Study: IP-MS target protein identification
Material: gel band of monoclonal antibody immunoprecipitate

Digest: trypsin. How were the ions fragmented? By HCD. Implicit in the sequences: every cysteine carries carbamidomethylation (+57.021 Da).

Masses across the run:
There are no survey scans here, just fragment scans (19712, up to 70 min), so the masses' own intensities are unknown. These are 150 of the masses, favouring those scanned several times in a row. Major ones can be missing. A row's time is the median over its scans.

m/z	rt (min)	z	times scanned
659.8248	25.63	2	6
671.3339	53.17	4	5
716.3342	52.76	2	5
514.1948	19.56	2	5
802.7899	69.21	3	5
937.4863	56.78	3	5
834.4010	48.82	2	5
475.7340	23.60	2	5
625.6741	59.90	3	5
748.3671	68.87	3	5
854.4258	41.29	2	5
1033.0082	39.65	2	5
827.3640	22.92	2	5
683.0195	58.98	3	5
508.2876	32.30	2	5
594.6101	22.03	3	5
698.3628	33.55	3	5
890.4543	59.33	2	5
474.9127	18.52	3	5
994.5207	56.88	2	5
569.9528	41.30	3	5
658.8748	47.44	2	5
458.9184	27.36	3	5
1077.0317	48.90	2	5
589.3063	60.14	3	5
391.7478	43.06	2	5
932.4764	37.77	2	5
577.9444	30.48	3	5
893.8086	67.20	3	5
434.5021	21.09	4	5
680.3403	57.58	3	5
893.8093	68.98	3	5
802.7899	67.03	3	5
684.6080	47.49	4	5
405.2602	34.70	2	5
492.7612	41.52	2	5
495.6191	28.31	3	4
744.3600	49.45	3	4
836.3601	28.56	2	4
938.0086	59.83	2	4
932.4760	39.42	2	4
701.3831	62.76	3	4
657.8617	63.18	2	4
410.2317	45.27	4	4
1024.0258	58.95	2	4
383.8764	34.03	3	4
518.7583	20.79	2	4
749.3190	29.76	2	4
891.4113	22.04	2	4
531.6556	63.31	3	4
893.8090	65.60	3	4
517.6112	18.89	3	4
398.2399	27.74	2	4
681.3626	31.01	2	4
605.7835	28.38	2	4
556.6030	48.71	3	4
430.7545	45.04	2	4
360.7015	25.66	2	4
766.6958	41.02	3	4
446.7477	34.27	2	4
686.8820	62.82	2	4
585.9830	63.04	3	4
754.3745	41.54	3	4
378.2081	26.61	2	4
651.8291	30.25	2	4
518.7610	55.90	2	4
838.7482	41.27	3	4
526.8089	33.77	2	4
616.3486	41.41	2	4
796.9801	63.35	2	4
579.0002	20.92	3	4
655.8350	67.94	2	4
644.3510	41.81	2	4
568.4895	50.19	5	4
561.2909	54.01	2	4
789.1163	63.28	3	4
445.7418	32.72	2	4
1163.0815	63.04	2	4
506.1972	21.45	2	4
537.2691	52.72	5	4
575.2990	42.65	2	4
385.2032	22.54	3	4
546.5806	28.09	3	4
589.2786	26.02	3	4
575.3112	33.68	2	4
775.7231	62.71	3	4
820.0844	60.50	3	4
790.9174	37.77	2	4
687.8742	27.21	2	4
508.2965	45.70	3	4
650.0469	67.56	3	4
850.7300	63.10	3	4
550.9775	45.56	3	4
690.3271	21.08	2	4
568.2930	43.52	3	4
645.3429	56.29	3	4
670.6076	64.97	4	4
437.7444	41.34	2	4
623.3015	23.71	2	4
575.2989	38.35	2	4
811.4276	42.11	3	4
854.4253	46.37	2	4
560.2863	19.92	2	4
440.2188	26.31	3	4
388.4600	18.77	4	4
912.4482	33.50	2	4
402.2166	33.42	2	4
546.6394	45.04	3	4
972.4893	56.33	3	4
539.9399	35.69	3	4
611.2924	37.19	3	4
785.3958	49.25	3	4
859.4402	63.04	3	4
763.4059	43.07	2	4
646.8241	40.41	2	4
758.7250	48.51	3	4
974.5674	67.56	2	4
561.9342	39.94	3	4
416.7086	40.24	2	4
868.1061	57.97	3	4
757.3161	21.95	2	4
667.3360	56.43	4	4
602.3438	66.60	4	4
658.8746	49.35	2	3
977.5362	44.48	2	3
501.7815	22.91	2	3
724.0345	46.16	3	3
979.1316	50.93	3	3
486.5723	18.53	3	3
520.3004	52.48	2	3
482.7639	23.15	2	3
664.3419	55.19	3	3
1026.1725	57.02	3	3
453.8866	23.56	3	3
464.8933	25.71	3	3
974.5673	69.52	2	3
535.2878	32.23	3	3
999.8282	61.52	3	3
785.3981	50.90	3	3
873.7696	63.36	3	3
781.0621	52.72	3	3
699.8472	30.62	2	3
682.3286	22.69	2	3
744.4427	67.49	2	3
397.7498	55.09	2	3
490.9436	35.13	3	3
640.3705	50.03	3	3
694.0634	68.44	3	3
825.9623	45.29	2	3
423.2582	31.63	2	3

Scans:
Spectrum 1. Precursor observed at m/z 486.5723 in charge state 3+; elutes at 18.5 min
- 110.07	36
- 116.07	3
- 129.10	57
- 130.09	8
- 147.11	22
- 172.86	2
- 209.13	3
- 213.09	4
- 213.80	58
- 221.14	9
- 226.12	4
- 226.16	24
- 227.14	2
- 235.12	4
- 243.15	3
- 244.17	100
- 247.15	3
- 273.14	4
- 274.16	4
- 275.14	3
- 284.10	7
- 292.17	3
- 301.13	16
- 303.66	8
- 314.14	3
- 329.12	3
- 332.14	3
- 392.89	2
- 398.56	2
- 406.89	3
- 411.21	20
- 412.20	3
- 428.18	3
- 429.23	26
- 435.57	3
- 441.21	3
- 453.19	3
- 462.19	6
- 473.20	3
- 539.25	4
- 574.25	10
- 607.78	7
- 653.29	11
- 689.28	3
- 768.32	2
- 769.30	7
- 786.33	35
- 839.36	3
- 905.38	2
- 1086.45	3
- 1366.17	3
Best match: KYHPDTNKDDPK (strong, 90%)
Protein: DnaJ homolog subfamily A member 3, mitochondrial (DNAJA3, Q96EY1, Homo sapiens)
Ions assigned:
- 110.07	36 <H immonium>
- 116.07	3 <n/a>
- 129.10	57 <y1-H2O>
- 130.09	8 <y1-NH3>
- 147.11	22 <y1>
- 172.86	2 <n/a>
- 209.13	3 <n/a>
- 213.09	4 <internal PD>
- 213.80	58 <n/a>
- 221.14	9 <n/a>
- 226.12	4 <n/a>
- 226.16	24 <y2-H2O>
- 227.14	2 <y2-NH3>
- 235.12	4 <internal HP>
- 243.15	3 <internal NK>
- 244.17	100 <y2>
- 247.15	3 <n/a>
- 273.14	4 <internal YH-CO>
- 274.16	4 <b2-H2O>
- 275.14	3 <b2-NH3>
- 284.10	7 <n/a>
- 292.17	3 <b2>
- 301.13	16 <internal YH>
- 303.66	8 <n/a>
- 314.14	3 <internal PDT>
- 329.12	3 <n/a>
- 332.14	3 <n/a>
- 392.89	2 <n/a>
- 398.56	2 <n/a>
- 406.89	3 <n/a>
- 411.21	20 <b3-H2O>
- 412.20	3 <b3-NH3>
- 428.18	3 <internal PDTN>
- 429.23	26 <b3>
- 435.57	3 <n/a>
- 441.21	3 <n/a>
- 453.19	3 <n/a>
- 462.19	6 <n/a>
- 473.20	3 <internal NKDD>
- 539.25	4 <n/a>
- 574.25	10 <n/a>
- 607.78	7 <b10^2>
- 653.29	11 <n/a>
- 689.28	3 <n/a>
- 768.32	2 <n/a>
- 769.30	7 <n/a>
- 786.33	35 <n/a>
- 839.36	3 <b7-NH3>
- 905.38	2 <n/a>
- 1086.45	3 <n/a>
- 1366.17	3 <n/a>

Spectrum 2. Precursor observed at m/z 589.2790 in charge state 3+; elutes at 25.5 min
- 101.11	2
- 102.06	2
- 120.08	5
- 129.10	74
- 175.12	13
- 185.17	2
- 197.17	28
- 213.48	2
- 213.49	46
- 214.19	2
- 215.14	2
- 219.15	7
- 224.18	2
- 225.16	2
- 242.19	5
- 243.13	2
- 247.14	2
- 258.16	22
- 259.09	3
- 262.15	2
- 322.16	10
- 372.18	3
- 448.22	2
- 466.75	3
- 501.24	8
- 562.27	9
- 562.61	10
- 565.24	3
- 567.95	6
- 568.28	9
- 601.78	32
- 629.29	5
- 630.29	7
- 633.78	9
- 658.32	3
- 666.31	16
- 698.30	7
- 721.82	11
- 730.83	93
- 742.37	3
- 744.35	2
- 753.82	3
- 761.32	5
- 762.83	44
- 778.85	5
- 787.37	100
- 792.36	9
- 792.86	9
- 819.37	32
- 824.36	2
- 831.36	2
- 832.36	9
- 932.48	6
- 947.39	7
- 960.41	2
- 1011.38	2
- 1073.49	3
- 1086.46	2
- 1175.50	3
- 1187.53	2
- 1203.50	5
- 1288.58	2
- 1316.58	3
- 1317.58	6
Best match: KIEEVRDAMENEM(ox)R (very strong, 98%)
Protein: MICOS complex subunit MIC60 (IMMT, Q16891, Homo sapiens)
Ions assigned:
- 101.11	2 <a1>
- 102.06	2 <E immonium>
- 120.08	5 <n/a>
- 129.10	74 <n/a>
- 175.12	13 <y1>
- 185.17	2 <n/a>
- 197.17	28 <n/a>
- 213.48	2 <n/a>
- 213.49	46 <n/a>
- 214.19	2 <a2>
- 215.14	2 <n/a>
- 219.15	7 <n/a>
- 224.18	2 <b2-H2O>
- 225.16	2 <b2-NH3>
- 242.19	5 <b2>
- 243.13	2 <n/a>
- 247.14	2 <n/a>
- 258.16	22 <y2-CH4SO>
- 259.09	3 <n/a>
- 262.15	2 <n/a>
- 322.16	10 <y2>
- 372.18	3 <n/a>
- 448.22	2 <n/a>
- 466.75	3 <n/a>
- 501.24	8 <y4-CH4SO>
- 562.27	9 <n/a>
- 562.61	10 <n/a>
- 565.24	3 <y4>
- 567.95	6 <prec-CH4SO^3>
- 568.28	9 <prec-CH4SO^3 13C>
- 601.78	32 <y10-CH4SO^2>
- 629.29	5 <n/a>
- 630.29	7 <y5-CH4SO>
- 633.78	9 <y10^2>
- 658.32	3 <b11^2>
- 666.31	16 <y11-CH4SO^2>
- 698.30	7 <y11^2>
- 721.82	11 <n/a>
- 730.83	93 <y12-CH4SO^2>
- 742.37	3 <n/a>
- 744.35	2 <n/a>
- 753.82	3 <y12-H2O^2>
- 761.32	5 <y6-CH4SO>
- 762.83	44 <y12^2>
- 778.85	5 <n/a>
- 787.37	100 <y13-CH4SO^2>
- 792.36	9 <n/a>
- 792.86	9 <n/a>
- 819.37	32 <y13^2>
- 824.36	2 <n/a>
- 831.36	2 <n/a>
- 832.36	9 <y7-CH4SO>
- 932.48	6 <n/a>
- 947.39	7 <y8-CH4SO>
- 960.41	2 <n/a>
- 1011.38	2 <y8>
- 1073.49	3 <n/a>
- 1086.46	2 <n/a>
- 1175.50	3 <n/a>
- 1187.53	2 <n/a>
- 1203.50	5 <n/a>
- 1288.58	2 <n/a>
- 1316.58	3 <n/a>
- 1317.58	6 <n/a>

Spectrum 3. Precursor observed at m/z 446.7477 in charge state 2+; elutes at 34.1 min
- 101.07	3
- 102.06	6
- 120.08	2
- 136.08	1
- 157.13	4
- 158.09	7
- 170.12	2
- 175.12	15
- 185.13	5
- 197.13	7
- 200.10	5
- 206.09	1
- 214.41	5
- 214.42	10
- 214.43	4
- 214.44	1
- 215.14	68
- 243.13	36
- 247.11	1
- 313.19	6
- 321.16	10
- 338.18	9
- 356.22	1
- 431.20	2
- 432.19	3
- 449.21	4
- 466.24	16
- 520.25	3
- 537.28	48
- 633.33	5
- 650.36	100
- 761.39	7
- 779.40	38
Best match: LELAQYR (very strong, 99%)
Protein: ATP synthase F(1) complex subunit alpha, mitochondrial (ATP5F1A, P25705, Homo sapiens) (or a close relative)
Ions assigned:
- 101.07	3 <Q immonium>
- 102.06	6 <E immonium>
- 120.08	2 <n/a>
- 136.08	1 <Y immonium>
- 157.13	4 <internal LA-CO>
- 158.09	7 <y1-NH3>
- 170.12	2 <n/a>
- 175.12	15 <y1>
- 185.13	5 <internal LA>
- 197.13	7 <n/a>
- 200.10	5 <internal AQ>
- 206.09	1 <n/a>
- 214.41	5 <n/a>
- 214.42	10 <n/a>
- 214.43	4 <n/a>
- 214.44	1 <n/a>
- 215.14	68 <a2>
- 243.13	36 <b2>
- 247.11	1 <n/a>
- 313.19	6 <internal LAQ>
- 321.16	10 <y2-NH3>
- 338.18	9 <y2>
- 356.22	1 <b3>
- 431.20	2 <n/a>
- 432.19	3 <n/a>
- 449.21	4 <y3-NH3>
- 466.24	16 <y3>
- 520.25	3 <y4-NH3>
- 537.28	48 <y4>
- 633.33	5 <y5-NH3>
- 650.36	100 <y5>
- 761.39	7 <y6-H2O>
- 779.40	38 <y6>

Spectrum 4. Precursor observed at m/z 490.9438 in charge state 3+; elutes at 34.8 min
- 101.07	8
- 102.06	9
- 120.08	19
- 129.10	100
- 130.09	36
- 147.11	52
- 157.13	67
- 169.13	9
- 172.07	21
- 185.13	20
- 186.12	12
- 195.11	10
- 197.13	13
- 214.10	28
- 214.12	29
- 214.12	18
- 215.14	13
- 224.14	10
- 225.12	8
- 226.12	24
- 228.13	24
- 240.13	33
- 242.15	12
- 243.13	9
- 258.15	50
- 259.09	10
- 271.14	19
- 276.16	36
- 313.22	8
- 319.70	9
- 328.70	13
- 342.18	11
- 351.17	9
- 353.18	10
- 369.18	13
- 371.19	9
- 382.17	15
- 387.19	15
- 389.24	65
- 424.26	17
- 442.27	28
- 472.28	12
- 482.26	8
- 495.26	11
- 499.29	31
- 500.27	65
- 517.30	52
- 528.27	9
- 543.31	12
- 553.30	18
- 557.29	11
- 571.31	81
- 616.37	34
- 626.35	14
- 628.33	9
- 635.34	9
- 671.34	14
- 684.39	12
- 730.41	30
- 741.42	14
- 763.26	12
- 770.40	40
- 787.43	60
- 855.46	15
Best match: ALKEEIGNVQLEK (very strong, 99%)
Protein: Kinectin (KTN1, Q86UP2, Homo sapiens)
Ions assigned:
- 101.07	8 <Q immonium>
- 102.06	9 <E immonium>
- 120.08	19 <n/a>
- 129.10	100 <y1-H2O>
- 130.09	36 <y1-NH3>
- 147.11	52 <y1>
- 157.13	67 <a2>
- 169.13	9 <n/a>
- 172.07	21 <internal GN>
- 185.13	20 <b2>
- 186.12	12 <n/a>
- 195.11	10 <n/a>
- 197.13	13 <n/a>
- 214.10	28 <n/a>
- 214.12	29 <n/a>
- 214.12	18 <n/a>
- 215.14	13 <internal EI-CO>
- 224.14	10 <n/a>
- 225.12	8 <internal EI-H2O>
- 226.12	24 <n/a>
- 228.13	24 <internal VQ>
- 240.13	33 <n/a>
- 242.15	12 <internal QL>
- 243.13	9 <internal EI>
- 258.15	50 <y2-H2O>
- 259.09	10 <internal EE>
- 271.14	19 <internal GNV>
- 276.16	36 <y2>
- 313.22	8 <b3>
- 319.70	9 <n/a>
- 328.70	13 <n/a>
- 342.18	11 <internal NVQ>
- 351.17	9 <n/a>
- 353.18	10 <internal QLE-H2O>
- 369.18	13 <internal KEE-H2O>
- 371.19	9 <internal QLE>
- 382.17	15 <n/a>
- 387.19	15 <internal KEE>
- 389.24	65 <y3>
- 424.26	17 <b4-H2O>
- 442.27	28 <b4>
- 472.28	12 <n/a>
- 482.26	8 <n/a>
- 495.26	11 <n/a>
- 499.29	31 <y4-H2O>
- 500.27	65 <y4-NH3>
- 517.30	52 <y4>
- 528.27	9 <n/a>
- 543.31	12 <a5>
- 553.30	18 <b5-H2O>
- 557.29	11 <n/a>
- 571.31	81 <b5>
- 616.37	34 <y5>
- 626.35	14 <n/a>
- 628.33	9 <n/a>
- 635.34	9 <y11-NH3^2>
- 671.34	14 <n/a>
- 684.39	12 <b6>
- 730.41	30 <y6>
- 741.42	14 <b7>
- 763.26	12 <n/a>
- 770.40	40 <y7-NH3>
- 787.43	60 <y7>
- 855.46	15 <b8>

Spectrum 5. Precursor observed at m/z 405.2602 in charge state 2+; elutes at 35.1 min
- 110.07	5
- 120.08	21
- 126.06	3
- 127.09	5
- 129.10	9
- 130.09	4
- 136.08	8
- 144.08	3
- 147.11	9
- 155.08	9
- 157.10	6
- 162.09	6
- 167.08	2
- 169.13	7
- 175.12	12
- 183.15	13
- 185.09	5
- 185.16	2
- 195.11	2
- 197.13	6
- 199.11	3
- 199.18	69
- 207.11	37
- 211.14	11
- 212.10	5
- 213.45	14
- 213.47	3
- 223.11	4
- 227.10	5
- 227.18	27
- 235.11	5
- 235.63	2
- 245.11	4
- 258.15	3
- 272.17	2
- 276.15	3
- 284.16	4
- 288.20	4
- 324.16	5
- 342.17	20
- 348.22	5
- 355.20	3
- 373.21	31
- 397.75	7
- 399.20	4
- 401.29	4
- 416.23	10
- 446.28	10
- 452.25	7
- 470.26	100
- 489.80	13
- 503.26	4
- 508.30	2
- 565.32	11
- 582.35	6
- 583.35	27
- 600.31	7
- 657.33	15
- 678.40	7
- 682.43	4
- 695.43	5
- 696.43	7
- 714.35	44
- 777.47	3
Best match: IILPPEK (very strong, 99%)
Protein: Elongation factor Tu, mitochondrial (TUFM, P49411, Homo sapiens)
Ions assigned:
- 110.07	5 <n/a>
- 120.08	21 <n/a>
- 126.06	3 <n/a>
- 127.09	5 <n/a>
- 129.10	9 <y1-H2O>
- 130.09	4 <y1-NH3>
- 136.08	8 <n/a>
- 144.08	3 <n/a>
- 147.11	9 <y1>
- 155.08	9 <n/a>
- 157.10	6 <n/a>
- 162.09	6 <n/a>
- 167.08	2 <n/a>
- 169.13	7 <n/a>
- 175.12	12 <n/a>
- 183.15	13 <internal LP-CO>
- 185.09	5 <n/a>
- 185.16	2 <n/a>
- 195.11	2 <internal PP>
- 197.13	6 <n/a>
- 199.11	3 <internal PE-CO>
- 199.18	69 <a2>
- 207.11	37 <n/a>
- 211.14	11 <internal LP>
- 212.10	5 <n/a>
- 213.45	14 <n/a>
- 213.47	3 <n/a>
- 223.11	4 <n/a>
- 227.10	5 <internal PE>
- 227.18	27 <b2>
- 235.11	5 <n/a>
- 235.63	2 <y4^2>
- 245.11	4 <n/a>
- 258.15	3 <y2-H2O>
- 272.17	2 <n/a>
- 276.15	3 <y2>
- 284.16	4 <n/a>
- 288.20	4 <n/a>
- 324.16	5 <internal PPE>
- 342.17	20 <n/a>
- 348.22	5 <n/a>
- 355.20	3 <y3-H2O>
- 373.21	31 <y3>
- 397.75	7 <n/a>
- 399.20	4 <n/a>
- 401.29	4 <n/a>
- 416.23	10 <n/a>
- 446.28	10 <n/a>
- 452.25	7 <y4-H2O>
- 470.26	100 <y4>
- 489.80	13 <n/a>
- 503.26	4 <n/a>
- 508.30	2 <n/a>
- 565.32	11 <n/a>
- 582.35	6 <n/a>
- 583.35	27 <y5>
- 600.31	7 <n/a>
- 657.33	15 <n/a>
- 678.40	7 <n/a>
- 682.43	4 <n/a>
- 695.43	5 <n/a>
- 696.43	7 <y6>
- 714.35	44 <n/a>
- 777.47	3 <n/a>

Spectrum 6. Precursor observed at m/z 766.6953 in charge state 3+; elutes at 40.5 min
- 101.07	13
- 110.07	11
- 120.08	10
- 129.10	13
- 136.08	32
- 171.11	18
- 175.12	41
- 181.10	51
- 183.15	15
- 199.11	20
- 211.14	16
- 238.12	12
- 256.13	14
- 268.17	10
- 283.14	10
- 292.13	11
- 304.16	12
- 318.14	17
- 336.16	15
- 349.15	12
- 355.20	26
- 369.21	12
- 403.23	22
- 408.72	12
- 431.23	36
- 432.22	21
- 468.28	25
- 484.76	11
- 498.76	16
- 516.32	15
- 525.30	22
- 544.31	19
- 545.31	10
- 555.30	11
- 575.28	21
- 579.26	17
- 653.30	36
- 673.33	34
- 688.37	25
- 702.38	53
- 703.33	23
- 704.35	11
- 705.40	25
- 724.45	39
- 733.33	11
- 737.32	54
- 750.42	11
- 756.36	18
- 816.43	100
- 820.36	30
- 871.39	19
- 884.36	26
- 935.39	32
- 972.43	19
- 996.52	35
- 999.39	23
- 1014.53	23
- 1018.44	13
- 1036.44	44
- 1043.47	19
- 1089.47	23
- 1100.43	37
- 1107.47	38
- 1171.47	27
Best match: IPSAVGYQPTLATDM(ox)GTM(ox)QER (very strong, 99%)
Protein: ATP synthase F(1) complex subunit beta, mitochondrial (ATP5F1B, P06576, Homo sapiens)
Ions assigned:
- 101.07	13 <Q immonium>
- 110.07	11 <n/a>
- 120.08	10 <n/a>
- 129.10	13 <n/a>
- 136.08	32 <Y immonium>
- 171.11	18 <n/a>
- 175.12	41 <y1>
- 181.10	51 <n/a>
- 183.15	15 <a2>
- 199.11	20 <n/a>
- 211.14	16 <b2>
- 238.12	12 <internal PSA-H2O>
- 256.13	14 <internal PSA>
- 268.17	10 <n/a>
- 283.14	10 <n/a>
- 292.13	11 <n/a>
- 304.16	12 <y2>
- 318.14	17 <n/a>
- 336.16	15 <n/a>
- 349.15	12 <internal GYQ>
- 355.20	26 <internal PSAV>
- 369.21	12 <b4>
- 403.23	22 <n/a>
- 408.72	12 <n/a>
- 431.23	36 <n/a>
- 432.22	21 <y3>
- 468.28	25 <b5>
- 484.76	11 <n/a>
- 498.76	16 <n/a>
- 516.32	15 <n/a>
- 525.30	22 <b6>
- 544.31	19 <n/a>
- 545.31	10 <n/a>
- 555.30	11 <n/a>
- 575.28	21 <internal PSAVGY>
- 579.26	17 <y4>
- 653.30	36 <n/a>
- 673.33	34 <y6-CH4SO>
- 688.37	25 <b7>
- 702.38	53 <n/a>
- 703.33	23 <n/a>
- 704.35	11 <n/a>
- 705.40	25 <n/a>
- 724.45	39 <n/a>
- 733.33	11 <n/a>
- 737.32	54 <y6>
- 750.42	11 <n/a>
- 756.36	18 <n/a>
- 816.43	100 <b8>
- 820.36	30 <y7-CH4SO>
- 871.39	19 <n/a>
- 884.36	26 <y7>
- 935.39	32 <y8-CH4SO>
- 972.43	19 <n/a>
- 996.52	35 <b10-H2O>
- 999.39	23 <y8>
- 1014.53	23 <b10>
- 1018.44	13 <n/a>
- 1036.44	44 <y9-CH4SO>
- 1043.47	19 <n/a>
- 1089.47	23 <n/a>
- 1100.43	37 <y9>
- 1107.47	38 <y10-CH4SO>
- 1171.47	27 <y10>

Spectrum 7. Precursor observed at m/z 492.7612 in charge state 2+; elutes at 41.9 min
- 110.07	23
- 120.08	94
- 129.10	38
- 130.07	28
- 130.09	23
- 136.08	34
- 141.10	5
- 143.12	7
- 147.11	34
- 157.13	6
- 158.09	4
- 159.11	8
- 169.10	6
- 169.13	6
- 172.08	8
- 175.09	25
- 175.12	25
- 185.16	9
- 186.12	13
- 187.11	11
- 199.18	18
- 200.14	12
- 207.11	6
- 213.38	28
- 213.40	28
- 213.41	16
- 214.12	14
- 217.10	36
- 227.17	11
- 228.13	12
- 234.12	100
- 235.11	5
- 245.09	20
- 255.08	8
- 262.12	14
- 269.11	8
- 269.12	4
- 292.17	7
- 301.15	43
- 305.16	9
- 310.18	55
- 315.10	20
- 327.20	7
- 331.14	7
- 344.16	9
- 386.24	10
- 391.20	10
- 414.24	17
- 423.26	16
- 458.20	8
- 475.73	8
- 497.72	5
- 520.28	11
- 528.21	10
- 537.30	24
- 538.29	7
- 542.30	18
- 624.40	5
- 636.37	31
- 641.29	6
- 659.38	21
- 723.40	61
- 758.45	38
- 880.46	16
Best match: NFSVNLYK (very strong, 99%)
Protein: Sorting and assembly machinery component 50 homolog (SAMM50, Q9Y512, Homo sapiens)
Ions assigned:
- 110.07	23 <n/a>
- 120.08	94 <F immonium>
- 129.10	38 <y1-H2O>
- 130.07	28 <n/a>
- 130.09	23 <y1-NH3>
- 136.08	34 <Y immonium>
- 141.10	5 <n/a>
- 143.12	7 <n/a>
- 147.11	34 <y1>
- 157.13	6 <n/a>
- 158.09	4 <n/a>
- 159.11	8 <internal SV-CO>
- 169.10	6 <internal SV-H2O>
- 169.13	6 <n/a>
- 172.08	8 <n/a>
- 175.09	25 <n/a>
- 175.12	25 <n/a>
- 185.16	9 <n/a>
- 186.12	13 <internal VN-CO>
- 187.11	11 <internal SV>
- 199.18	18 <n/a>
- 200.14	12 <internal NL-CO>
- 207.11	6 <internal FS-CO>
- 213.38	28 <n/a>
- 213.40	28 <n/a>
- 213.41	16 <n/a>
- 214.12	14 <internal VN>
- 217.10	36 <internal FS-H2O>
- 227.17	11 <n/a>
- 228.13	12 <internal NL>
- 234.12	100 <a2>
- 235.11	5 <internal FS>
- 245.09	20 <b2-NH3>
- 255.08	8 <n/a>
- 262.12	14 <b2>
- 269.11	8 <n/a>
- 269.12	4 <n/a>
- 292.17	7 <y2-H2O>
- 301.15	43 <internal SVN>
- 305.16	9 <n/a>
- 310.18	55 <y2>
- 315.10	20 <n/a>
- 327.20	7 <internal VNL>
- 331.14	7 <b3-H2O>
- 344.16	9 <n/a>
- 386.24	10 <n/a>
- 391.20	10 <internal NLY>
- 414.24	17 <internal SVNL>
- 423.26	16 <y3>
- 458.20	8 <n/a>
- 475.73	8 <n/a>
- 497.72	5 <n/a>
- 520.28	11 <y4-NH3>
- 528.21	10 <n/a>
- 537.30	24 <y4>
- 538.29	7 <n/a>
- 542.30	18 <n/a>
- 624.40	5 <n/a>
- 636.37	31 <y5>
- 641.29	6 <n/a>
- 659.38	21 <n/a>
- 723.40	61 <y6>
- 758.45	38 <n/a>
- 880.46	16 <n/a>

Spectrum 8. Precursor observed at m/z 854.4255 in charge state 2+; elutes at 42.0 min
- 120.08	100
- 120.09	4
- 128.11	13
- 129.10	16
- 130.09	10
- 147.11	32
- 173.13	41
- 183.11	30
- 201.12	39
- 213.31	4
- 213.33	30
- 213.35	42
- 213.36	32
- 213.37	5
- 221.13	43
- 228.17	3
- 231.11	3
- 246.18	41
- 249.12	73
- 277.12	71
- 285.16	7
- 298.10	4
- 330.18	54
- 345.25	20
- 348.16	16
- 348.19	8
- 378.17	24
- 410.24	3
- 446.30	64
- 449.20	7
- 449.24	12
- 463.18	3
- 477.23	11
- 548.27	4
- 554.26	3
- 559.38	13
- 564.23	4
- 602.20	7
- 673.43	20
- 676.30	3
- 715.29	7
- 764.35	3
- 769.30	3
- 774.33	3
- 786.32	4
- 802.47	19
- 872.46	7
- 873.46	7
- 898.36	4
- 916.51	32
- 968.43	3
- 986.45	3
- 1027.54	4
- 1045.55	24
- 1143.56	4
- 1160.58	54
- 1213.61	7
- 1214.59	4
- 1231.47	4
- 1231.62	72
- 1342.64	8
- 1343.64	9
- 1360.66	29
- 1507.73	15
Best match: VTFEADENENITVVK (very strong, 99%)
Protein: MICOS complex subunit MIC19 (CHCHD3, Q9NX63, Homo sapiens)
Ions assigned:
- 120.08	100 <F immonium>
- 120.09	4 <n/a>
- 128.11	13 <n/a>
- 129.10	16 <y1-H2O>
- 130.09	10 <y1-NH3>
- 147.11	32 <y1>
- 173.13	41 <a2>
- 183.11	30 <b2-H2O>
- 201.12	39 <b2>
- 213.31	4 <n/a>
- 213.33	30 <n/a>
- 213.35	42 <n/a>
- 213.36	32 <n/a>
- 213.37	5 <n/a>
- 221.13	43 <internal TF-CO>
- 228.17	3 <y2-H2O>
- 231.11	3 <internal TF-H2O>
- 246.18	41 <y2>
- 249.12	73 <internal TF>
- 277.12	71 <internal FE>
- 285.16	7 <n/a>
- 298.10	4 <n/a>
- 330.18	54 <b3-H2O>
- 345.25	20 <y3>
- 348.16	16 <internal FEA>
- 348.19	8 <b3>
- 378.17	24 <internal TFE>
- 410.24	3 <n/a>
- 446.30	64 <y4>
- 449.20	7 <internal TFEA>
- 449.24	12 <a4>
- 463.18	3 <internal FEAD>
- 477.23	11 <b4>
- 548.27	4 <b5>
- 554.26	3 <n/a>
- 559.38	13 <y5>
- 564.23	4 <n/a>
- 602.20	7 <n/a>
- 673.43	20 <y6>
- 676.30	3 <n/a>
- 715.29	7 <n/a>
- 764.35	3 <n/a>
- 769.30	3 <n/a>
- 774.33	3 <b7-H2O>
- 786.32	4 <n/a>
- 802.47	19 <y7>
- 872.46	7 <n/a>
- 873.46	7 <n/a>
- 898.36	4 <n/a>
- 916.51	32 <y8>
- 968.43	3 <n/a>
- 986.45	3 <n/a>
- 1027.54	4 <y9-H2O>
- 1045.55	24 <y9>
- 1143.56	4 <y10-NH3>
- 1160.58	54 <y10>
- 1213.61	7 <y11-H2O>
- 1214.59	4 <y11-NH3>
- 1231.47	4 <n/a>
- 1231.62	72 <y11>
- 1342.64	8 <y12-H2O>
- 1343.64	9 <y12-NH3>
- 1360.66	29 <y12>
- 1507.73	15 <y13>

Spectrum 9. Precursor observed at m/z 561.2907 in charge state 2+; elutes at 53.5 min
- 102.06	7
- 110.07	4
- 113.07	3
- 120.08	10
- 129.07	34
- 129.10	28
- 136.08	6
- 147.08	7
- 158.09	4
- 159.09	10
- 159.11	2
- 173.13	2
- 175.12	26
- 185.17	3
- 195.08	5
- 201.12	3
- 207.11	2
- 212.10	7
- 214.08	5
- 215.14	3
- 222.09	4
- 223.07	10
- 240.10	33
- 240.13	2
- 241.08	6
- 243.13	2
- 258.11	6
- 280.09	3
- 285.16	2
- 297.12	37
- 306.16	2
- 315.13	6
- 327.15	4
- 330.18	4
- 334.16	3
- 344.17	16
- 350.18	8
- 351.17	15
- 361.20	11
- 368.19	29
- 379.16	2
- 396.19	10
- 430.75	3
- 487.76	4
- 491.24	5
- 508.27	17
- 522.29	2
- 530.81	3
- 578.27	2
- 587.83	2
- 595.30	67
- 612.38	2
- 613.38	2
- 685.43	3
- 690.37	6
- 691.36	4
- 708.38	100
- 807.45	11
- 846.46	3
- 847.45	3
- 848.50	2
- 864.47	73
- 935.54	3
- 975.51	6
Best match: EQGVLSFWR (very strong, 99%)
Protein: ADP/ATP translocase 2 (SLC25A5, P05141, Homo sapiens) (or a close relative)
Ions assigned:
- 102.06	7 <a1>
- 110.07	4 <n/a>
- 113.07	3 <n/a>
- 120.08	10 <F immonium>
- 129.07	34 <n/a>
- 129.10	28 <n/a>
- 136.08	6 <n/a>
- 147.08	7 <n/a>
- 158.09	4 <y1-NH3>
- 159.09	10 <W immonium>
- 159.11	2 <n/a>
- 173.13	2 <internal LS-CO>
- 175.12	26 <y1>
- 185.17	3 <n/a>
- 195.08	5 <n/a>
- 201.12	3 <internal LS>
- 207.11	2 <n/a>
- 212.10	7 <n/a>
- 214.08	5 <n/a>
- 215.14	3 <n/a>
- 222.09	4 <n/a>
- 223.07	10 <n/a>
- 240.10	33 <b2-H2O>
- 240.13	2 <n/a>
- 241.08	6 <b2-NH3>
- 243.13	2 <n/a>
- 258.11	6 <b2>
- 280.09	3 <n/a>
- 285.16	2 <internal QGV>
- 297.12	37 <b3-H2O>
- 306.16	2 <internal FW-CO>
- 315.13	6 <b3>
- 327.15	4 <n/a>
- 330.18	4 <n/a>
- 334.16	3 <internal FW>
- 344.17	16 <y2-NH3>
- 350.18	8 <n/a>
- 351.17	15 <n/a>
- 361.20	11 <y2>
- 368.19	29 <n/a>
- 379.16	2 <n/a>
- 396.19	10 <b4-H2O>
- 430.75	3 <n/a>
- 487.76	4 <y8-H2O^2>
- 491.24	5 <y3-NH3>
- 508.27	17 <y3>
- 522.29	2 <n/a>
- 530.81	3 <n/a>
- 578.27	2 <y4-NH3>
- 587.83	2 <n/a>
- 595.30	67 <y4>
- 612.38	2 <n/a>
- 613.38	2 <n/a>
- 685.43	3 <n/a>
- 690.37	6 <y5-H2O>
- 691.36	4 <y5-NH3>
- 708.38	100 <y5>
- 807.45	11 <y6>
- 846.46	3 <y7-H2O>
- 847.45	3 <y7-NH3>
- 848.50	2 <n/a>
- 864.47	73 <y7>
- 935.54	3 <n/a>
- 975.51	6 <y8-NH3>

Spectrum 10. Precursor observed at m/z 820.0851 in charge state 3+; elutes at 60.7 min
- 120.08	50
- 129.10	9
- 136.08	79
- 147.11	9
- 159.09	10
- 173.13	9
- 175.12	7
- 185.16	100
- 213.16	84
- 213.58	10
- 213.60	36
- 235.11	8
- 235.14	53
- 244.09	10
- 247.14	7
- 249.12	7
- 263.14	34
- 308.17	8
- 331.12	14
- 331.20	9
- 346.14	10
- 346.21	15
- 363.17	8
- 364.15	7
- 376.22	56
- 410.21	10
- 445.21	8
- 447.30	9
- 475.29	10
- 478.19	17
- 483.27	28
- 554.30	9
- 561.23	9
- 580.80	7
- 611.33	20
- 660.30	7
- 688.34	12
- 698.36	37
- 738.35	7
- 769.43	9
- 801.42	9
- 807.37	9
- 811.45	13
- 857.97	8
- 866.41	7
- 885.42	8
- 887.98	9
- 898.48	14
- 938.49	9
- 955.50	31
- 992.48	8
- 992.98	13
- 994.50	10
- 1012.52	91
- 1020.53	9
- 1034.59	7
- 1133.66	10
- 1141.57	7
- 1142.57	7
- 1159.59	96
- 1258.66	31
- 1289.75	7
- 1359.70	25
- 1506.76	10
Best match: LVYVFSQDFTVFGGSLSGAHAQK (very strong, 99%)
Protein: Propionyl-CoA carboxylase beta chain, mitochondrial (PCCB, P05166, Homo sapiens)
Ions assigned:
- 120.08	50 <F immonium>
- 129.10	9 <y1-H2O>
- 136.08	79 <Y immonium>
- 147.11	9 <y1>
- 159.09	10 <n/a>
- 173.13	9 <n/a>
- 175.12	7 <n/a>
- 185.16	100 <a2>
- 213.16	84 <b2>
- 213.58	10 <n/a>
- 213.60	36 <n/a>
- 235.11	8 <internal FS>
- 235.14	53 <internal VY-CO>
- 244.09	10 <internal QD>
- 247.14	7 <internal VF>
- 249.12	7 <internal FT>
- 263.14	34 <internal VY>
- 308.17	8 <n/a>
- 331.12	14 <internal SQD>
- 331.20	9 <n/a>
- 346.14	10 <internal DFT-H2O>
- 346.21	15 <y3>
- 363.17	8 <internal FSQ>
- 364.15	7 <internal DFT>
- 376.22	56 <b3>
- 410.21	10 <internal YVF>
- 445.21	8 <n/a>
- 447.30	9 <a4>
- 475.29	10 <b4>
- 478.19	17 <internal FSQD>
- 483.27	28 <y4>
- 554.30	9 <y5>
- 561.23	9 <n/a>
- 580.80	7 <n/a>
- 611.33	20 <y6>
- 660.30	7 <n/a>
- 688.34	12 <n/a>
- 698.36	37 <y7>
- 738.35	7 <n/a>
- 769.43	9 <n/a>
- 801.42	9 <n/a>
- 807.37	9 <n/a>
- 811.45	13 <y8>
- 857.97	8 <n/a>
- 866.41	7 <n/a>
- 885.42	8 <n/a>
- 887.98	9 <n/a>
- 898.48	14 <y9>
- 938.49	9 <n/a>
- 955.50	31 <y10>
- 992.48	8 <y19^2>
- 992.98	13 <y19^2 13C>
- 994.50	10 <y11-H2O>
- 1012.52	91 <y11>
- 1020.53	9 <n/a>
- 1034.59	7 <n/a>
- 1133.66	10 <n/a>
- 1141.57	7 <y12-H2O>
- 1142.57	7 <y12-NH3>
- 1159.59	96 <y12>
- 1258.66	31 <y13>
- 1289.75	7 <n/a>
- 1359.70	25 <y14>
- 1506.76	10 <y15>

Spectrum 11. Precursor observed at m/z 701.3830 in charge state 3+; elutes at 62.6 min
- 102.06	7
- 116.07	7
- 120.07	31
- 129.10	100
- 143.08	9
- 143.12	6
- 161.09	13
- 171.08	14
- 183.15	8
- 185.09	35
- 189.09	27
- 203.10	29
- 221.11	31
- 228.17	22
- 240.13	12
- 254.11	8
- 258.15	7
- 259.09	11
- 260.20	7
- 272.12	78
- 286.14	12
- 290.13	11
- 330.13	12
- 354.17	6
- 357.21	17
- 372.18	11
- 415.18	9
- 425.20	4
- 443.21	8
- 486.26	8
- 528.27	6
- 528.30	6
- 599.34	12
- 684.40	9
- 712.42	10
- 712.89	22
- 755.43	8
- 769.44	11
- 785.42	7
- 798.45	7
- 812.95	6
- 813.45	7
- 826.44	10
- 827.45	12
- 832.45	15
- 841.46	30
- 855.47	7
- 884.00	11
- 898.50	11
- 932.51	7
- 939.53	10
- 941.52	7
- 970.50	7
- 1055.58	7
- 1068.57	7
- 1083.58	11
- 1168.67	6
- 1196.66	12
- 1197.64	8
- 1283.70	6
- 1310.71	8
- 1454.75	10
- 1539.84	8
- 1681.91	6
Best match: VKEEIIDAIRQELSGISTT (very strong, 99%)
Protein: Ena/VASP-like protein (EVL, Q9UI08, Homo sapiens)
Ions assigned:
- 102.06	7 <y1-H2O>
- 116.07	7 <n/a>
- 120.07	31 <y1>
- 129.10	100 <n/a>
- 143.08	9 <n/a>
- 143.12	6 <n/a>
- 161.09	13 <n/a>
- 171.08	14 <n/a>
- 183.15	8 <n/a>
- 185.09	35 <n/a>
- 189.09	27 <n/a>
- 203.10	29 <y2-H2O>
- 221.11	31 <y2>
- 228.17	22 <b2>
- 240.13	12 <internal LSG-H2O>
- 254.11	8 <n/a>
- 258.15	7 <internal LSG>
- 259.09	11 <n/a>
- 260.20	7 <n/a>
- 272.12	78 <n/a>
- 286.14	12 <n/a>
- 290.13	11 <y3-H2O>
- 330.13	12 <n/a>
- 354.17	6 <internal EEI-H2O>
- 357.21	17 <b3>
- 372.18	11 <internal EEI>
- 415.18	9 <n/a>
- 425.20	4 <n/a>
- 443.21	8 <n/a>
- 486.26	8 <b4>
- 528.27	6 <n/a>
- 528.30	6 <n/a>
- 599.34	12 <b5>
- 684.40	9 <n/a>
- 712.42	10 <b6>
- 712.89	22 <b12^2>
- 755.43	8 <n/a>
- 769.44	11 <b13^2>
- 785.42	7 <n/a>
- 798.45	7 <n/a>
- 812.95	6 <b14^2>
- 813.45	7 <b14^2 13C>
- 826.44	10 <n/a>
- 827.45	12 <b7>
- 832.45	15 <b15-H2O^2>
- 841.46	30 <b15^2>
- 855.47	7 <n/a>
- 884.00	11 <n/a>
- 898.50	11 <b8>
- 932.51	7 <b17-H2O^2>
- 939.53	10 <n/a>
- 941.52	7 <b17^2>
- 970.50	7 <n/a>
- 1055.58	7 <n/a>
- 1068.57	7 <n/a>
- 1083.58	11 <n/a>
- 1168.67	6 <n/a>
- 1196.66	12 <n/a>
- 1197.64	8 <n/a>
- 1283.70	6 <n/a>
- 1310.71	8 <n/a>
- 1454.75	10 <n/a>
- 1539.84	8 <n/a>
- 1681.91	6 <b15>

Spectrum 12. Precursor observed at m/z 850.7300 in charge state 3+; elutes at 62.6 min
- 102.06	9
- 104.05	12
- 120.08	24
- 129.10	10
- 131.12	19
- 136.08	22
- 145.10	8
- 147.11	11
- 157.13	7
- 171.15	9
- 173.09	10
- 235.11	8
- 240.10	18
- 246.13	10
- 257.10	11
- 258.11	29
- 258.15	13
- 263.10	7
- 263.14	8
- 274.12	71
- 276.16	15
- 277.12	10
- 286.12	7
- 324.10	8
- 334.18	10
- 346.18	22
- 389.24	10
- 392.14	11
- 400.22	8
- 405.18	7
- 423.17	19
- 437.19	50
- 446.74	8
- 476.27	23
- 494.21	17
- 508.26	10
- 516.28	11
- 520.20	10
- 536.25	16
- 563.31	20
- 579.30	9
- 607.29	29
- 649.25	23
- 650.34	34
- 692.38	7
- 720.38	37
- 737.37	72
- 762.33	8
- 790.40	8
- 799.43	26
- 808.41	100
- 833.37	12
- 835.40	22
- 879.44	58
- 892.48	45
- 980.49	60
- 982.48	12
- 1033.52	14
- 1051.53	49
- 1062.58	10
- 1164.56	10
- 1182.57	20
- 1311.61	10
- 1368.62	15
Best match: LCYVALDFEQEMATAASSSSLEK (very strong, 99%)
Protein: Actin, cytoplasmic 2 (ACTG1, P63261, Homo sapiens) (or a close relative)
Ions assigned:
- 102.06	9 <E immonium>
- 104.05	12 <M immonium>
- 120.08	24 <F immonium>
- 129.10	10 <y1-H2O>
- 131.12	19 <n/a>
- 136.08	22 <Y immonium>
- 145.10	8 <internal AT-CO>
- 147.11	11 <y1>
- 157.13	7 <n/a>
- 171.15	9 <n/a>
- 173.09	10 <internal AT>
- 235.11	8 <internal DF-CO>
- 240.10	18 <internal EQ-H2O>
- 246.13	10 <a2>
- 257.10	11 <n/a>
- 258.11	29 <internal EQ>
- 258.15	13 <y2-H2O>
- 263.10	7 <internal DF>
- 263.14	8 <internal YV>
- 274.12	71 <b2>
- 276.16	15 <y2>
- 277.12	10 <internal FE>
- 286.12	7 <n/a>
- 324.10	8 <internal CY>
- 334.18	10 <internal YVA>
- 346.18	22 <n/a>
- 389.24	10 <y3>
- 392.14	11 <internal DFE>
- 400.22	8 <n/a>
- 405.18	7 <internal FEQ>
- 423.17	19 <internal CYV>
- 437.19	50 <b3>
- 446.74	8 <n/a>
- 476.27	23 <y4>
- 494.21	17 <internal CYVA>
- 508.26	10 <a4>
- 516.28	11 <n/a>
- 520.20	10 <internal DFEQ>
- 536.25	16 <b4>
- 563.31	20 <y5>
- 579.30	9 <a5>
- 607.29	29 <b5>
- 649.25	23 <n/a>
- 650.34	34 <y6>
- 692.38	7 <a6>
- 720.38	37 <b6>
- 737.37	72 <y7>
- 762.33	8 <n/a>
- 790.40	8 <y8-H2O>
- 799.43	26 <n/a>
- 808.41	100 <y8>
- 833.37	12 <n/a>
- 835.40	22 <b7>
- 879.44	58 <y9>
- 892.48	45 <n/a>
- 980.49	60 <y10>
- 982.48	12 <n/a>
- 1033.52	14 <y11-H2O>
- 1051.53	49 <y11>
- 1062.58	10 <n/a>
- 1164.56	10 <y12-H2O>
- 1182.57	20 <y12>
- 1311.61	10 <y13>
- 1368.62	15 <b11>

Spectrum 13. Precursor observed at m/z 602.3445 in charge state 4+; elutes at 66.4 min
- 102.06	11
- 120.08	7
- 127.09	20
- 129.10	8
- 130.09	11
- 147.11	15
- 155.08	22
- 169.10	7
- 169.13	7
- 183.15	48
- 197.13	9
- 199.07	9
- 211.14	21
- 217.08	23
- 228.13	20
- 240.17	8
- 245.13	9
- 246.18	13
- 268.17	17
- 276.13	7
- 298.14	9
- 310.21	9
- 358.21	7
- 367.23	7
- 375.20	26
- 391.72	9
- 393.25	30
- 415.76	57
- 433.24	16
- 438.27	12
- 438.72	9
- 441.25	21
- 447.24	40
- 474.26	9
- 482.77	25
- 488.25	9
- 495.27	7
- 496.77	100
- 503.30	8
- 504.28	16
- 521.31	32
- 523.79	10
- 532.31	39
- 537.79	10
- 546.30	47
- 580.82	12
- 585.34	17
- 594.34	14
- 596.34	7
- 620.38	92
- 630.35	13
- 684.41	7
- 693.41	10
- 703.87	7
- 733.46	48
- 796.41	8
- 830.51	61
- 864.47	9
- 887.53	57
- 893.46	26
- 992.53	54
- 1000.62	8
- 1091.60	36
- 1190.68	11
Best match: VPFIHVGNQVVSELGPIVQFVK (very strong, 99%)
Protein: Metaxin-2 (MTX2, O75431, Homo sapiens)
Ions assigned:
- 102.06	11 <E immonium>
- 120.08	7 <F immonium>
- 127.09	20 <internal GP-CO>
- 129.10	8 <y1-H2O>
- 130.09	11 <y1-NH3>
- 147.11	15 <y1>
- 155.08	22 <internal GP>
- 169.10	7 <n/a>
- 169.13	7 <a2>
- 183.15	48 <internal PI-CO>
- 197.13	9 <b2>
- 199.07	9 <internal SE-H2O>
- 211.14	21 <internal PI>
- 217.08	23 <internal SE>
- 228.13	20 <internal QV>
- 240.17	8 <n/a>
- 245.13	9 <internal PF>
- 246.18	13 <y2>
- 268.17	17 <internal LGP>
- 276.13	7 <internal QF>
- 298.14	9 <n/a>
- 310.21	9 <internal PIV>
- 358.21	7 <internal PFI>
- 367.23	7 <y6^2>
- 375.20	26 <internal VQF>
- 391.72	9 <n/a>
- 393.25	30 <y3>
- 415.76	57 <y7^2>
- 433.24	16 <n/a>
- 438.27	12 <internal PIVQ>
- 438.72	9 <n/a>
- 441.25	21 <n/a>
- 447.24	40 <n/a>
- 474.26	9 <n/a>
- 482.77	25 <n/a>
- 488.25	9 <b9-NH3^2>
- 495.27	7 <internal PFIH>
- 496.77	100 <b9^2>
- 503.30	8 <y4-H2O>
- 504.28	16 <y4-NH3>
- 521.31	32 <y4>
- 523.79	10 <n/a>
- 532.31	39 <n/a>
- 537.79	10 <b10-NH3^2>
- 546.30	47 <b10^2>
- 580.82	12 <n/a>
- 585.34	17 <internal PIVQF>
- 594.34	14 <b5>
- 596.34	7 <n/a>
- 620.38	92 <y5>
- 630.35	13 <b12-H2O^2>
- 684.41	7 <internal PIVQFV>
- 693.41	10 <b6>
- 703.87	7 <b13^2>
- 733.46	48 <y6>
- 796.41	8 <n/a>
- 830.51	61 <y7>
- 864.47	9 <b8>
- 887.53	57 <y8>
- 893.46	26 <n/a>
- 992.53	54 <b9>
- 1000.62	8 <y9>
- 1091.60	36 <b10>
- 1190.68	11 <b11>

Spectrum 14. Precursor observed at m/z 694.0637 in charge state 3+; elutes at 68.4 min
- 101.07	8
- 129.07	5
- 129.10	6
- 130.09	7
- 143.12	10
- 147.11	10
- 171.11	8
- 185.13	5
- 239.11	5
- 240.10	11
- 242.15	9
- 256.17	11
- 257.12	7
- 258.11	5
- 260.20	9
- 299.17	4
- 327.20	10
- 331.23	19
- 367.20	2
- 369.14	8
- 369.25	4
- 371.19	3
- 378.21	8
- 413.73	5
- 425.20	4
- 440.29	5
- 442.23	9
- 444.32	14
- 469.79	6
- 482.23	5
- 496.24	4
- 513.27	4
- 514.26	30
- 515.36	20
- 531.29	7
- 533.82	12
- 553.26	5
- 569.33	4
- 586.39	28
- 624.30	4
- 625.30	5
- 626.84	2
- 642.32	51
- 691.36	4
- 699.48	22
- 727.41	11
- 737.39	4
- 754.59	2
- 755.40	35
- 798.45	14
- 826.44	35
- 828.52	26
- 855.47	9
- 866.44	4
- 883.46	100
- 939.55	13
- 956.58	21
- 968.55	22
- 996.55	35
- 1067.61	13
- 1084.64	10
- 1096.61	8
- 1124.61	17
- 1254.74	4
Best match: RLEDQLAGLQQELAALALK (very strong, 99%)
Protein: SUN domain-containing protein 2 (SUN2, Q9UH99, Homo sapiens)
Ions assigned:
- 101.07	8 <Q immonium>
- 129.07	5 <internal AG>
- 129.10	6 <y1-H2O>
- 130.09	7 <y1-NH3>
- 143.12	10 <internal GL-CO>
- 147.11	10 <y1>
- 171.11	8 <internal GL>
- 185.13	5 <internal LA>
- 239.11	5 <n/a>
- 240.10	11 <internal QE-H2O>
- 242.15	9 <internal QL>
- 256.17	11 <internal LAA>
- 257.12	7 <internal QQ>
- 258.11	5 <internal QE>
- 260.20	9 <y2>
- 299.17	4 <internal GLQ>
- 327.20	10 <internal AALA>
- 331.23	19 <y3>
- 367.20	2 <n/a>
- 369.14	8 <n/a>
- 369.25	4 <internal LAAL>
- 371.19	3 <internal QEL>
- 378.21	8 <b6^2>
- 413.73	5 <b7^2>
- 425.20	4 <n/a>
- 440.29	5 <n/a>
- 442.23	9 <b8^2>
- 444.32	14 <y4>
- 469.79	6 <y9-H2O^2>
- 482.23	5 <n/a>
- 496.24	4 <n/a>
- 513.27	4 <n/a>
- 514.26	30 <b4>
- 515.36	20 <y5>
- 531.29	7 <n/a>
- 533.82	12 <y10-H2O^2>
- 553.26	5 <n/a>
- 569.33	4 <n/a>
- 586.39	28 <y6>
- 624.30	4 <n/a>
- 625.30	5 <n/a>
- 626.84	2 <b11^2>
- 642.32	51 <b5>
- 691.36	4 <b12^2>
- 699.48	22 <y7>
- 727.41	11 <a6>
- 737.39	4 <n/a>
- 754.59	2 <n/a>
- 755.40	35 <b6>
- 798.45	14 <a7>
- 826.44	35 <b7>
- 828.52	26 <y8>
- 855.47	9 <a8>
- 866.44	4 <b8-NH3>
- 883.46	100 <b8>
- 939.55	13 <y9-NH3>
- 956.58	21 <y9>
- 968.55	22 <a9>
- 996.55	35 <b9>
- 1067.61	13 <y10-NH3>
- 1084.64	10 <y10>
- 1096.61	8 <a10>
- 1124.61	17 <b10>
- 1254.74	4 <y12>

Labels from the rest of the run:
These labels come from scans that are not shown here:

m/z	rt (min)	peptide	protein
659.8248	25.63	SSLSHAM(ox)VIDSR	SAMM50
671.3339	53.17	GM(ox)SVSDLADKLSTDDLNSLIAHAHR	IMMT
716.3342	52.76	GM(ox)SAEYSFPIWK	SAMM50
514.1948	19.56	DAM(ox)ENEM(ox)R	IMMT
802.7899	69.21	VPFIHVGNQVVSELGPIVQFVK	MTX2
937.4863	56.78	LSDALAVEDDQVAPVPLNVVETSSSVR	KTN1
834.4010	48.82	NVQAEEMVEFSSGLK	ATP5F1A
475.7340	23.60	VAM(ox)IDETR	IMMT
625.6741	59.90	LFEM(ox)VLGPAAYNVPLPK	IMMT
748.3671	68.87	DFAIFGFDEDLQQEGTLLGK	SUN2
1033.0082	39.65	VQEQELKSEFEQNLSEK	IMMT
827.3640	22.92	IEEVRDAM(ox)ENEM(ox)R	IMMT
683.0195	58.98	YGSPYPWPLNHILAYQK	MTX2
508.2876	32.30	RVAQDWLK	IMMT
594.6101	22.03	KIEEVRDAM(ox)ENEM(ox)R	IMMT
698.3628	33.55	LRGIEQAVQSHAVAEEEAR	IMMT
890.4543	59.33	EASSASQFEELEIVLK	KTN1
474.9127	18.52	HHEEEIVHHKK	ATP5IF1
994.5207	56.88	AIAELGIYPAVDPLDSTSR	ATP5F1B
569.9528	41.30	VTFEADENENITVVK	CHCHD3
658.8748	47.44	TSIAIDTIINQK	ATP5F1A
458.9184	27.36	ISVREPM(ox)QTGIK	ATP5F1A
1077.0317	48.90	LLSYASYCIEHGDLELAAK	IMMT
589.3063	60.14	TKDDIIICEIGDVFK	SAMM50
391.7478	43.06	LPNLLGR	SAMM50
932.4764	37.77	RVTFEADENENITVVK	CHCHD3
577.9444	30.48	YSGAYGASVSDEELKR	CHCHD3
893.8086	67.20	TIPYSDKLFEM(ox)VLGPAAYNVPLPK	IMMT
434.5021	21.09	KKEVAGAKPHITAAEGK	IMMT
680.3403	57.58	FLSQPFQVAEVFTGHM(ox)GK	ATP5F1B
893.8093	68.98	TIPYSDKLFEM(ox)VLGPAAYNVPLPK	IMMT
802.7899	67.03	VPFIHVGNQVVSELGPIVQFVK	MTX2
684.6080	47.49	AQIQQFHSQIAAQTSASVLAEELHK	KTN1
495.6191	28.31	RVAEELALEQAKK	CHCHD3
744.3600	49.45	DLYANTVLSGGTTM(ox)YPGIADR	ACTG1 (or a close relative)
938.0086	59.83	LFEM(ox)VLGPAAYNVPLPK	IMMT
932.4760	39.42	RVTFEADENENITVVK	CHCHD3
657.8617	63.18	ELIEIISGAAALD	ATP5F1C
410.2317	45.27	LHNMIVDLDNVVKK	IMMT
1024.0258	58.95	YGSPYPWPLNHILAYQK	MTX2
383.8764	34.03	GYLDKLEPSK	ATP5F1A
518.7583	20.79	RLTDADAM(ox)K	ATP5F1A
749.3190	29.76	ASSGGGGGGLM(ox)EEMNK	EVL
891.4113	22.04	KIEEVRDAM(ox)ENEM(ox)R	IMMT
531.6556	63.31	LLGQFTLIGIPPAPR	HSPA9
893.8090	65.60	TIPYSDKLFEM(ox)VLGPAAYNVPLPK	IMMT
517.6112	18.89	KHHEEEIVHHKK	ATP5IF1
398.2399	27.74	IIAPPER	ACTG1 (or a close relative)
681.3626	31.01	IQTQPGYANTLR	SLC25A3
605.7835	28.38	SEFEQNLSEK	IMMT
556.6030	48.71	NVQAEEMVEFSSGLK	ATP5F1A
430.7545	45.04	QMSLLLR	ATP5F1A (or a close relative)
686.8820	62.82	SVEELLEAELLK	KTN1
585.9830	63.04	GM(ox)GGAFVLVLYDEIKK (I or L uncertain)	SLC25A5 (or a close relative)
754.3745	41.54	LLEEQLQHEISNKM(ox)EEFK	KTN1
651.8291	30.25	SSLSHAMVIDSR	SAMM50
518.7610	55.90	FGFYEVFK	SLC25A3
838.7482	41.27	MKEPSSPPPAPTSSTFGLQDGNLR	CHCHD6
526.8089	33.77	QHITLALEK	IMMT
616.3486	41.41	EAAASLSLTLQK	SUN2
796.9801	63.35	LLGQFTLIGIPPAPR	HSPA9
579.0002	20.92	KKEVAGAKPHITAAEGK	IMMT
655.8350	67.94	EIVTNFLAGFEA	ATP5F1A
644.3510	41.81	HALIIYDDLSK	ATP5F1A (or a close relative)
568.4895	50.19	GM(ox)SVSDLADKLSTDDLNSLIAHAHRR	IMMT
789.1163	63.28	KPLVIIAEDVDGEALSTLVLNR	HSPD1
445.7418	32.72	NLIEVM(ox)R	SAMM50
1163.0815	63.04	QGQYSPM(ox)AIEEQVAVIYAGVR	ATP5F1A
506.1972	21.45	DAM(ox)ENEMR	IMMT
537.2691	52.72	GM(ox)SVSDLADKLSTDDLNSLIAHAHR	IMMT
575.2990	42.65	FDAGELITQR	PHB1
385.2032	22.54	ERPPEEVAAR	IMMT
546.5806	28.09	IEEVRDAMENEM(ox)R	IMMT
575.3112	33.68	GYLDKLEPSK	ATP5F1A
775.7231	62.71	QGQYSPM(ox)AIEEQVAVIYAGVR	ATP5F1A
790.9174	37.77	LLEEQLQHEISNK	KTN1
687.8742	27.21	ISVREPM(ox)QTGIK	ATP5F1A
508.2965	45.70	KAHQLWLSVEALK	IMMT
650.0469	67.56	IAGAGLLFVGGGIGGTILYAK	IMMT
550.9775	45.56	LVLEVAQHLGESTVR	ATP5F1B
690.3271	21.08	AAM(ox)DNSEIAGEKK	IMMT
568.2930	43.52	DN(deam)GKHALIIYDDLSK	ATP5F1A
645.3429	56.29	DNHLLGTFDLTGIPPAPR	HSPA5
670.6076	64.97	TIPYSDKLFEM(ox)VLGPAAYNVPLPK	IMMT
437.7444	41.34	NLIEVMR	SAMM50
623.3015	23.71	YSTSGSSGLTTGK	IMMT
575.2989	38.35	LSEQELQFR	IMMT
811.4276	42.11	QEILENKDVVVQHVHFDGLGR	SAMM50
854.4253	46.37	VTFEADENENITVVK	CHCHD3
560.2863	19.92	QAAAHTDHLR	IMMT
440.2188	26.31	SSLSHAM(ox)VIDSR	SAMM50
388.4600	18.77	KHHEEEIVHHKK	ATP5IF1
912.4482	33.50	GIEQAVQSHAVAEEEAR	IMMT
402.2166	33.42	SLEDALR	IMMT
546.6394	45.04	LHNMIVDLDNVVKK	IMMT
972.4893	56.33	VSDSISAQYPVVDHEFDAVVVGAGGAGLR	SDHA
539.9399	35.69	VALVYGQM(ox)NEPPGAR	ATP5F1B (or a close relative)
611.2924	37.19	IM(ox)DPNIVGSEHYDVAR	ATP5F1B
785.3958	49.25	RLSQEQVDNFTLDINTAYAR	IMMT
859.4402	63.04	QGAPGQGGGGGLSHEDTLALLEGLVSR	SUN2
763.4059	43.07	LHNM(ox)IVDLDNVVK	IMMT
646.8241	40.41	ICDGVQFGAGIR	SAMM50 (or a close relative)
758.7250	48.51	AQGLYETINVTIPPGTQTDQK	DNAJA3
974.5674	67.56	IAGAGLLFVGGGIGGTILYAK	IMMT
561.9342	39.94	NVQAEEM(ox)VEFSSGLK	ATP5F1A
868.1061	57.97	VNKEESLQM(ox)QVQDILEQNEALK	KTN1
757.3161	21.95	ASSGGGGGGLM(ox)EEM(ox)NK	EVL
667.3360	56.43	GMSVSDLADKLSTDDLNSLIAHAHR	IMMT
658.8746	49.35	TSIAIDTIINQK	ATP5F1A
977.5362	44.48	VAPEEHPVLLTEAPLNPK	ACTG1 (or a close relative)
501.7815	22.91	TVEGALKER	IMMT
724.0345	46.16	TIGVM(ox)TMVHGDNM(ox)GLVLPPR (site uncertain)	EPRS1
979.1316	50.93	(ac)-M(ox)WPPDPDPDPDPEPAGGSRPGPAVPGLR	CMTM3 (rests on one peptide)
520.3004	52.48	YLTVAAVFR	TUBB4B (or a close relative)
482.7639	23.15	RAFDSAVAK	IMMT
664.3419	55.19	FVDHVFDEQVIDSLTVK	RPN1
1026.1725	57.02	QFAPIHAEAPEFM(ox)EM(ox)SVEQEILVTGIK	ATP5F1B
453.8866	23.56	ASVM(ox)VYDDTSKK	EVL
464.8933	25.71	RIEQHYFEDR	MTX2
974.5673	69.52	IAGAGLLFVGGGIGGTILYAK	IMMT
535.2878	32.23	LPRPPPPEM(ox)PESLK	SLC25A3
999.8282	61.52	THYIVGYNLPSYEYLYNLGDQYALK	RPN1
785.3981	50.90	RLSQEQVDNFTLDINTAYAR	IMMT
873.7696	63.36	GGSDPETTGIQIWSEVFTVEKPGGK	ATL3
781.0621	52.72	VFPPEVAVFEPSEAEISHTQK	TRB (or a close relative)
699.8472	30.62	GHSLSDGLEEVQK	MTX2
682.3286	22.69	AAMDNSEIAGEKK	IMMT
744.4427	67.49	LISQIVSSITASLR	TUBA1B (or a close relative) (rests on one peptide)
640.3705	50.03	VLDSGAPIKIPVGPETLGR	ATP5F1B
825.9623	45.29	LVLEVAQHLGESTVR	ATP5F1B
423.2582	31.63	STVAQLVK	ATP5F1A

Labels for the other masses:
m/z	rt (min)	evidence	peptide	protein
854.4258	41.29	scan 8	VTFEADENENITVVK	CHCHD3
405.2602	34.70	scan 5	IILPPEK	TUFM
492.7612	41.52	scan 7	NFSVNLYK	SAMM50
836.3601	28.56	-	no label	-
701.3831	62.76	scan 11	VKEEIIDAIRQELSGISTT	EVL
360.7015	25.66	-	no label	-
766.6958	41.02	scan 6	IPSAVGYQPTLATDM(ox)GTM(ox)QER	ATP5F1B
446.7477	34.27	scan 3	LELAQYR	ATP5F1A (or a close relative)
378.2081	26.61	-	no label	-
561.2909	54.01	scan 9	EQGVLSFWR	SLC25A5 (or a close relative)
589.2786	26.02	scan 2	KIEEVRDAMENEM(ox)R	IMMT
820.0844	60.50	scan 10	LVYVFSQDFTVFGGSLSGAHAQK	PCCB
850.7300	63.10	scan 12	LCYVALDFEQEMATAASSSSLEK	ACTG1 (or a close relative)
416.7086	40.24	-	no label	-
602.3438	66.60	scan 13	VPFIHVGNQVVSELGPIVQFVK	MTX2
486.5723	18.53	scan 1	KYHPDTNKDDPK	DNAJA3
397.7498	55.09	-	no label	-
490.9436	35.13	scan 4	ALKEEIGNVQLEK	KTN1
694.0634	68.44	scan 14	RLEDQLAGLQQELAALALK	SUN2

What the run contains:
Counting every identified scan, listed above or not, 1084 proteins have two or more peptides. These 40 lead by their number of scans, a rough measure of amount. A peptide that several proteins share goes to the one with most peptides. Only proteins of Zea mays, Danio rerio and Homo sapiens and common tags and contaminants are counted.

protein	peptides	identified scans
MICOS complex subunit MIC60 (IMMT, Q16891, Homo sapiens)	112	859
Kinectin (KTN1, Q86UP2, Homo sapiens)	167	577
ATP synthase F(1) complex subunit alpha, mitochondrial (ATP5F1A, P25705, Homo sapiens)	58	415
Spectrin alpha chain, non-erythrocytic 1 (SPTAN1, Q13813, Homo sapiens)	169	305
Spectrin beta chain, non-erythrocytic 1 (SPTBN1, Q01082, Homo sapiens)	135	264
Sorting and assembly machinery component 50 homolog (SAMM50, Q9Y512, Homo sapiens)	40	259
ATP synthase F(1) complex subunit beta, mitochondrial (ATP5F1B, P06576, Homo sapiens)	29	227
Cation-independent mannose-6-phosphate receptor (IGF2R, P11717, Homo sapiens)	105	183
60 kDa heat shock protein, mitochondrial (HSPD1, P10809, Homo sapiens)	51	182
Actin, cytoplasmic 2 (ACTG1, P63261, Homo sapiens) (or a close relative)	30	172
MICOS complex subunit MIC19 (CHCHD3, Q9NX63, Homo sapiens)	26	151
Ena/VASP-like protein (EVL, Q9UI08, Homo sapiens)	33	146
SUN domain-containing protein 2 (SUN2, Q9UH99, Homo sapiens)	39	125
Stress-70 protein, mitochondrial (HSPA9, P38646, Homo sapiens)	45	117
ADP/ATP translocase 2 (SLC25A5, P05141, Homo sapiens)	28	101
Bifunctional glutamate/proline--tRNA ligase (EPRS1, P07814, Homo sapiens)	66	95
Metaxin-2 (MTX2, O75431, Homo sapiens)	20	93
Sarcoplasmic/endoplasmic reticulum calcium ATPase 2 (ATP2A2, P16615, Homo sapiens)	39	92
ATP-binding cassette sub-family E member 1 (ABCE1, P61221, Homo sapiens)	39	84
Tubulin beta-4B chain (TUBB4B, P68371, Homo sapiens)	29	82
SWI/SNF complex subunit SMARCC1 (SMARCC1, Q92922, Homo sapiens)	41	78
Leucine-rich PPR motif-containing protein, mitochondrial (LRPPRC, P42704, Homo sapiens)	51	76
Elongation factor Tu, mitochondrial (TUFM, P49411, Homo sapiens)	27	76
Endoplasmic reticulum chaperone BiP (HSPA5, P11021, Homo sapiens)	40	74
Symplekin (SYMPK, Q92797, Homo sapiens)	37	73
Propionyl-CoA carboxylase beta chain, mitochondrial (PCCB, P05166, Homo sapiens)	29	72
Dolichyl-diphosphooligosaccharide--protein glycosyltransferase subunit 2 (RPN2, P04844, Homo sapiens)	29	72
Isocitrate dehydrogenase [NAD] subunit beta, mitochondrial (IDH3B, O43837, Homo sapiens)	25	70
Dedicator of cytokinesis protein 7 (DOCK7, Q96N67, Homo sapiens)	55	68
Dolichyl-diphosphooligosaccharide--protein glycosyltransferase subunit 1 (RPN1, P04843, Homo sapiens)	35	68
Glutamine--tRNA ligase (QARS1, P47897, Homo sapiens)	43	66
Extended synaptotagmin-2 (ESYT2, A0FGR8, Homo sapiens)	36	65
Heat shock cognate 71 kDa protein (HSPA8, P11142, Homo sapiens)	28	64
Keratin, type II cytoskeletal 1 (KRT1, P04264, Homo sapiens), a common contaminant	32	63
Arginine--tRNA ligase, cytoplasmic (RARS1, P54136, Homo sapiens)	35	62
SWI/SNF-related matrix-associated actin-dependent regulator of chromatin subfamily A member 4 (SMARCA4, P51532, Homo sapiens)	37	58
Solute carrier family 25 member 3 (SLC25A3, Q00325, Homo sapiens)	17	58
Isocitrate dehydrogenase [NADP], mitochondrial (IDH2, P48735, Homo sapiens)	25	57
Succinate dehydrogenase [ubiquinone] flavoprotein subunit, mitochondrial (SDHA, P31040, Homo sapiens)	29	55
Shootin-1 (SHTN1, A0MZ66, Homo sapiens)	36	53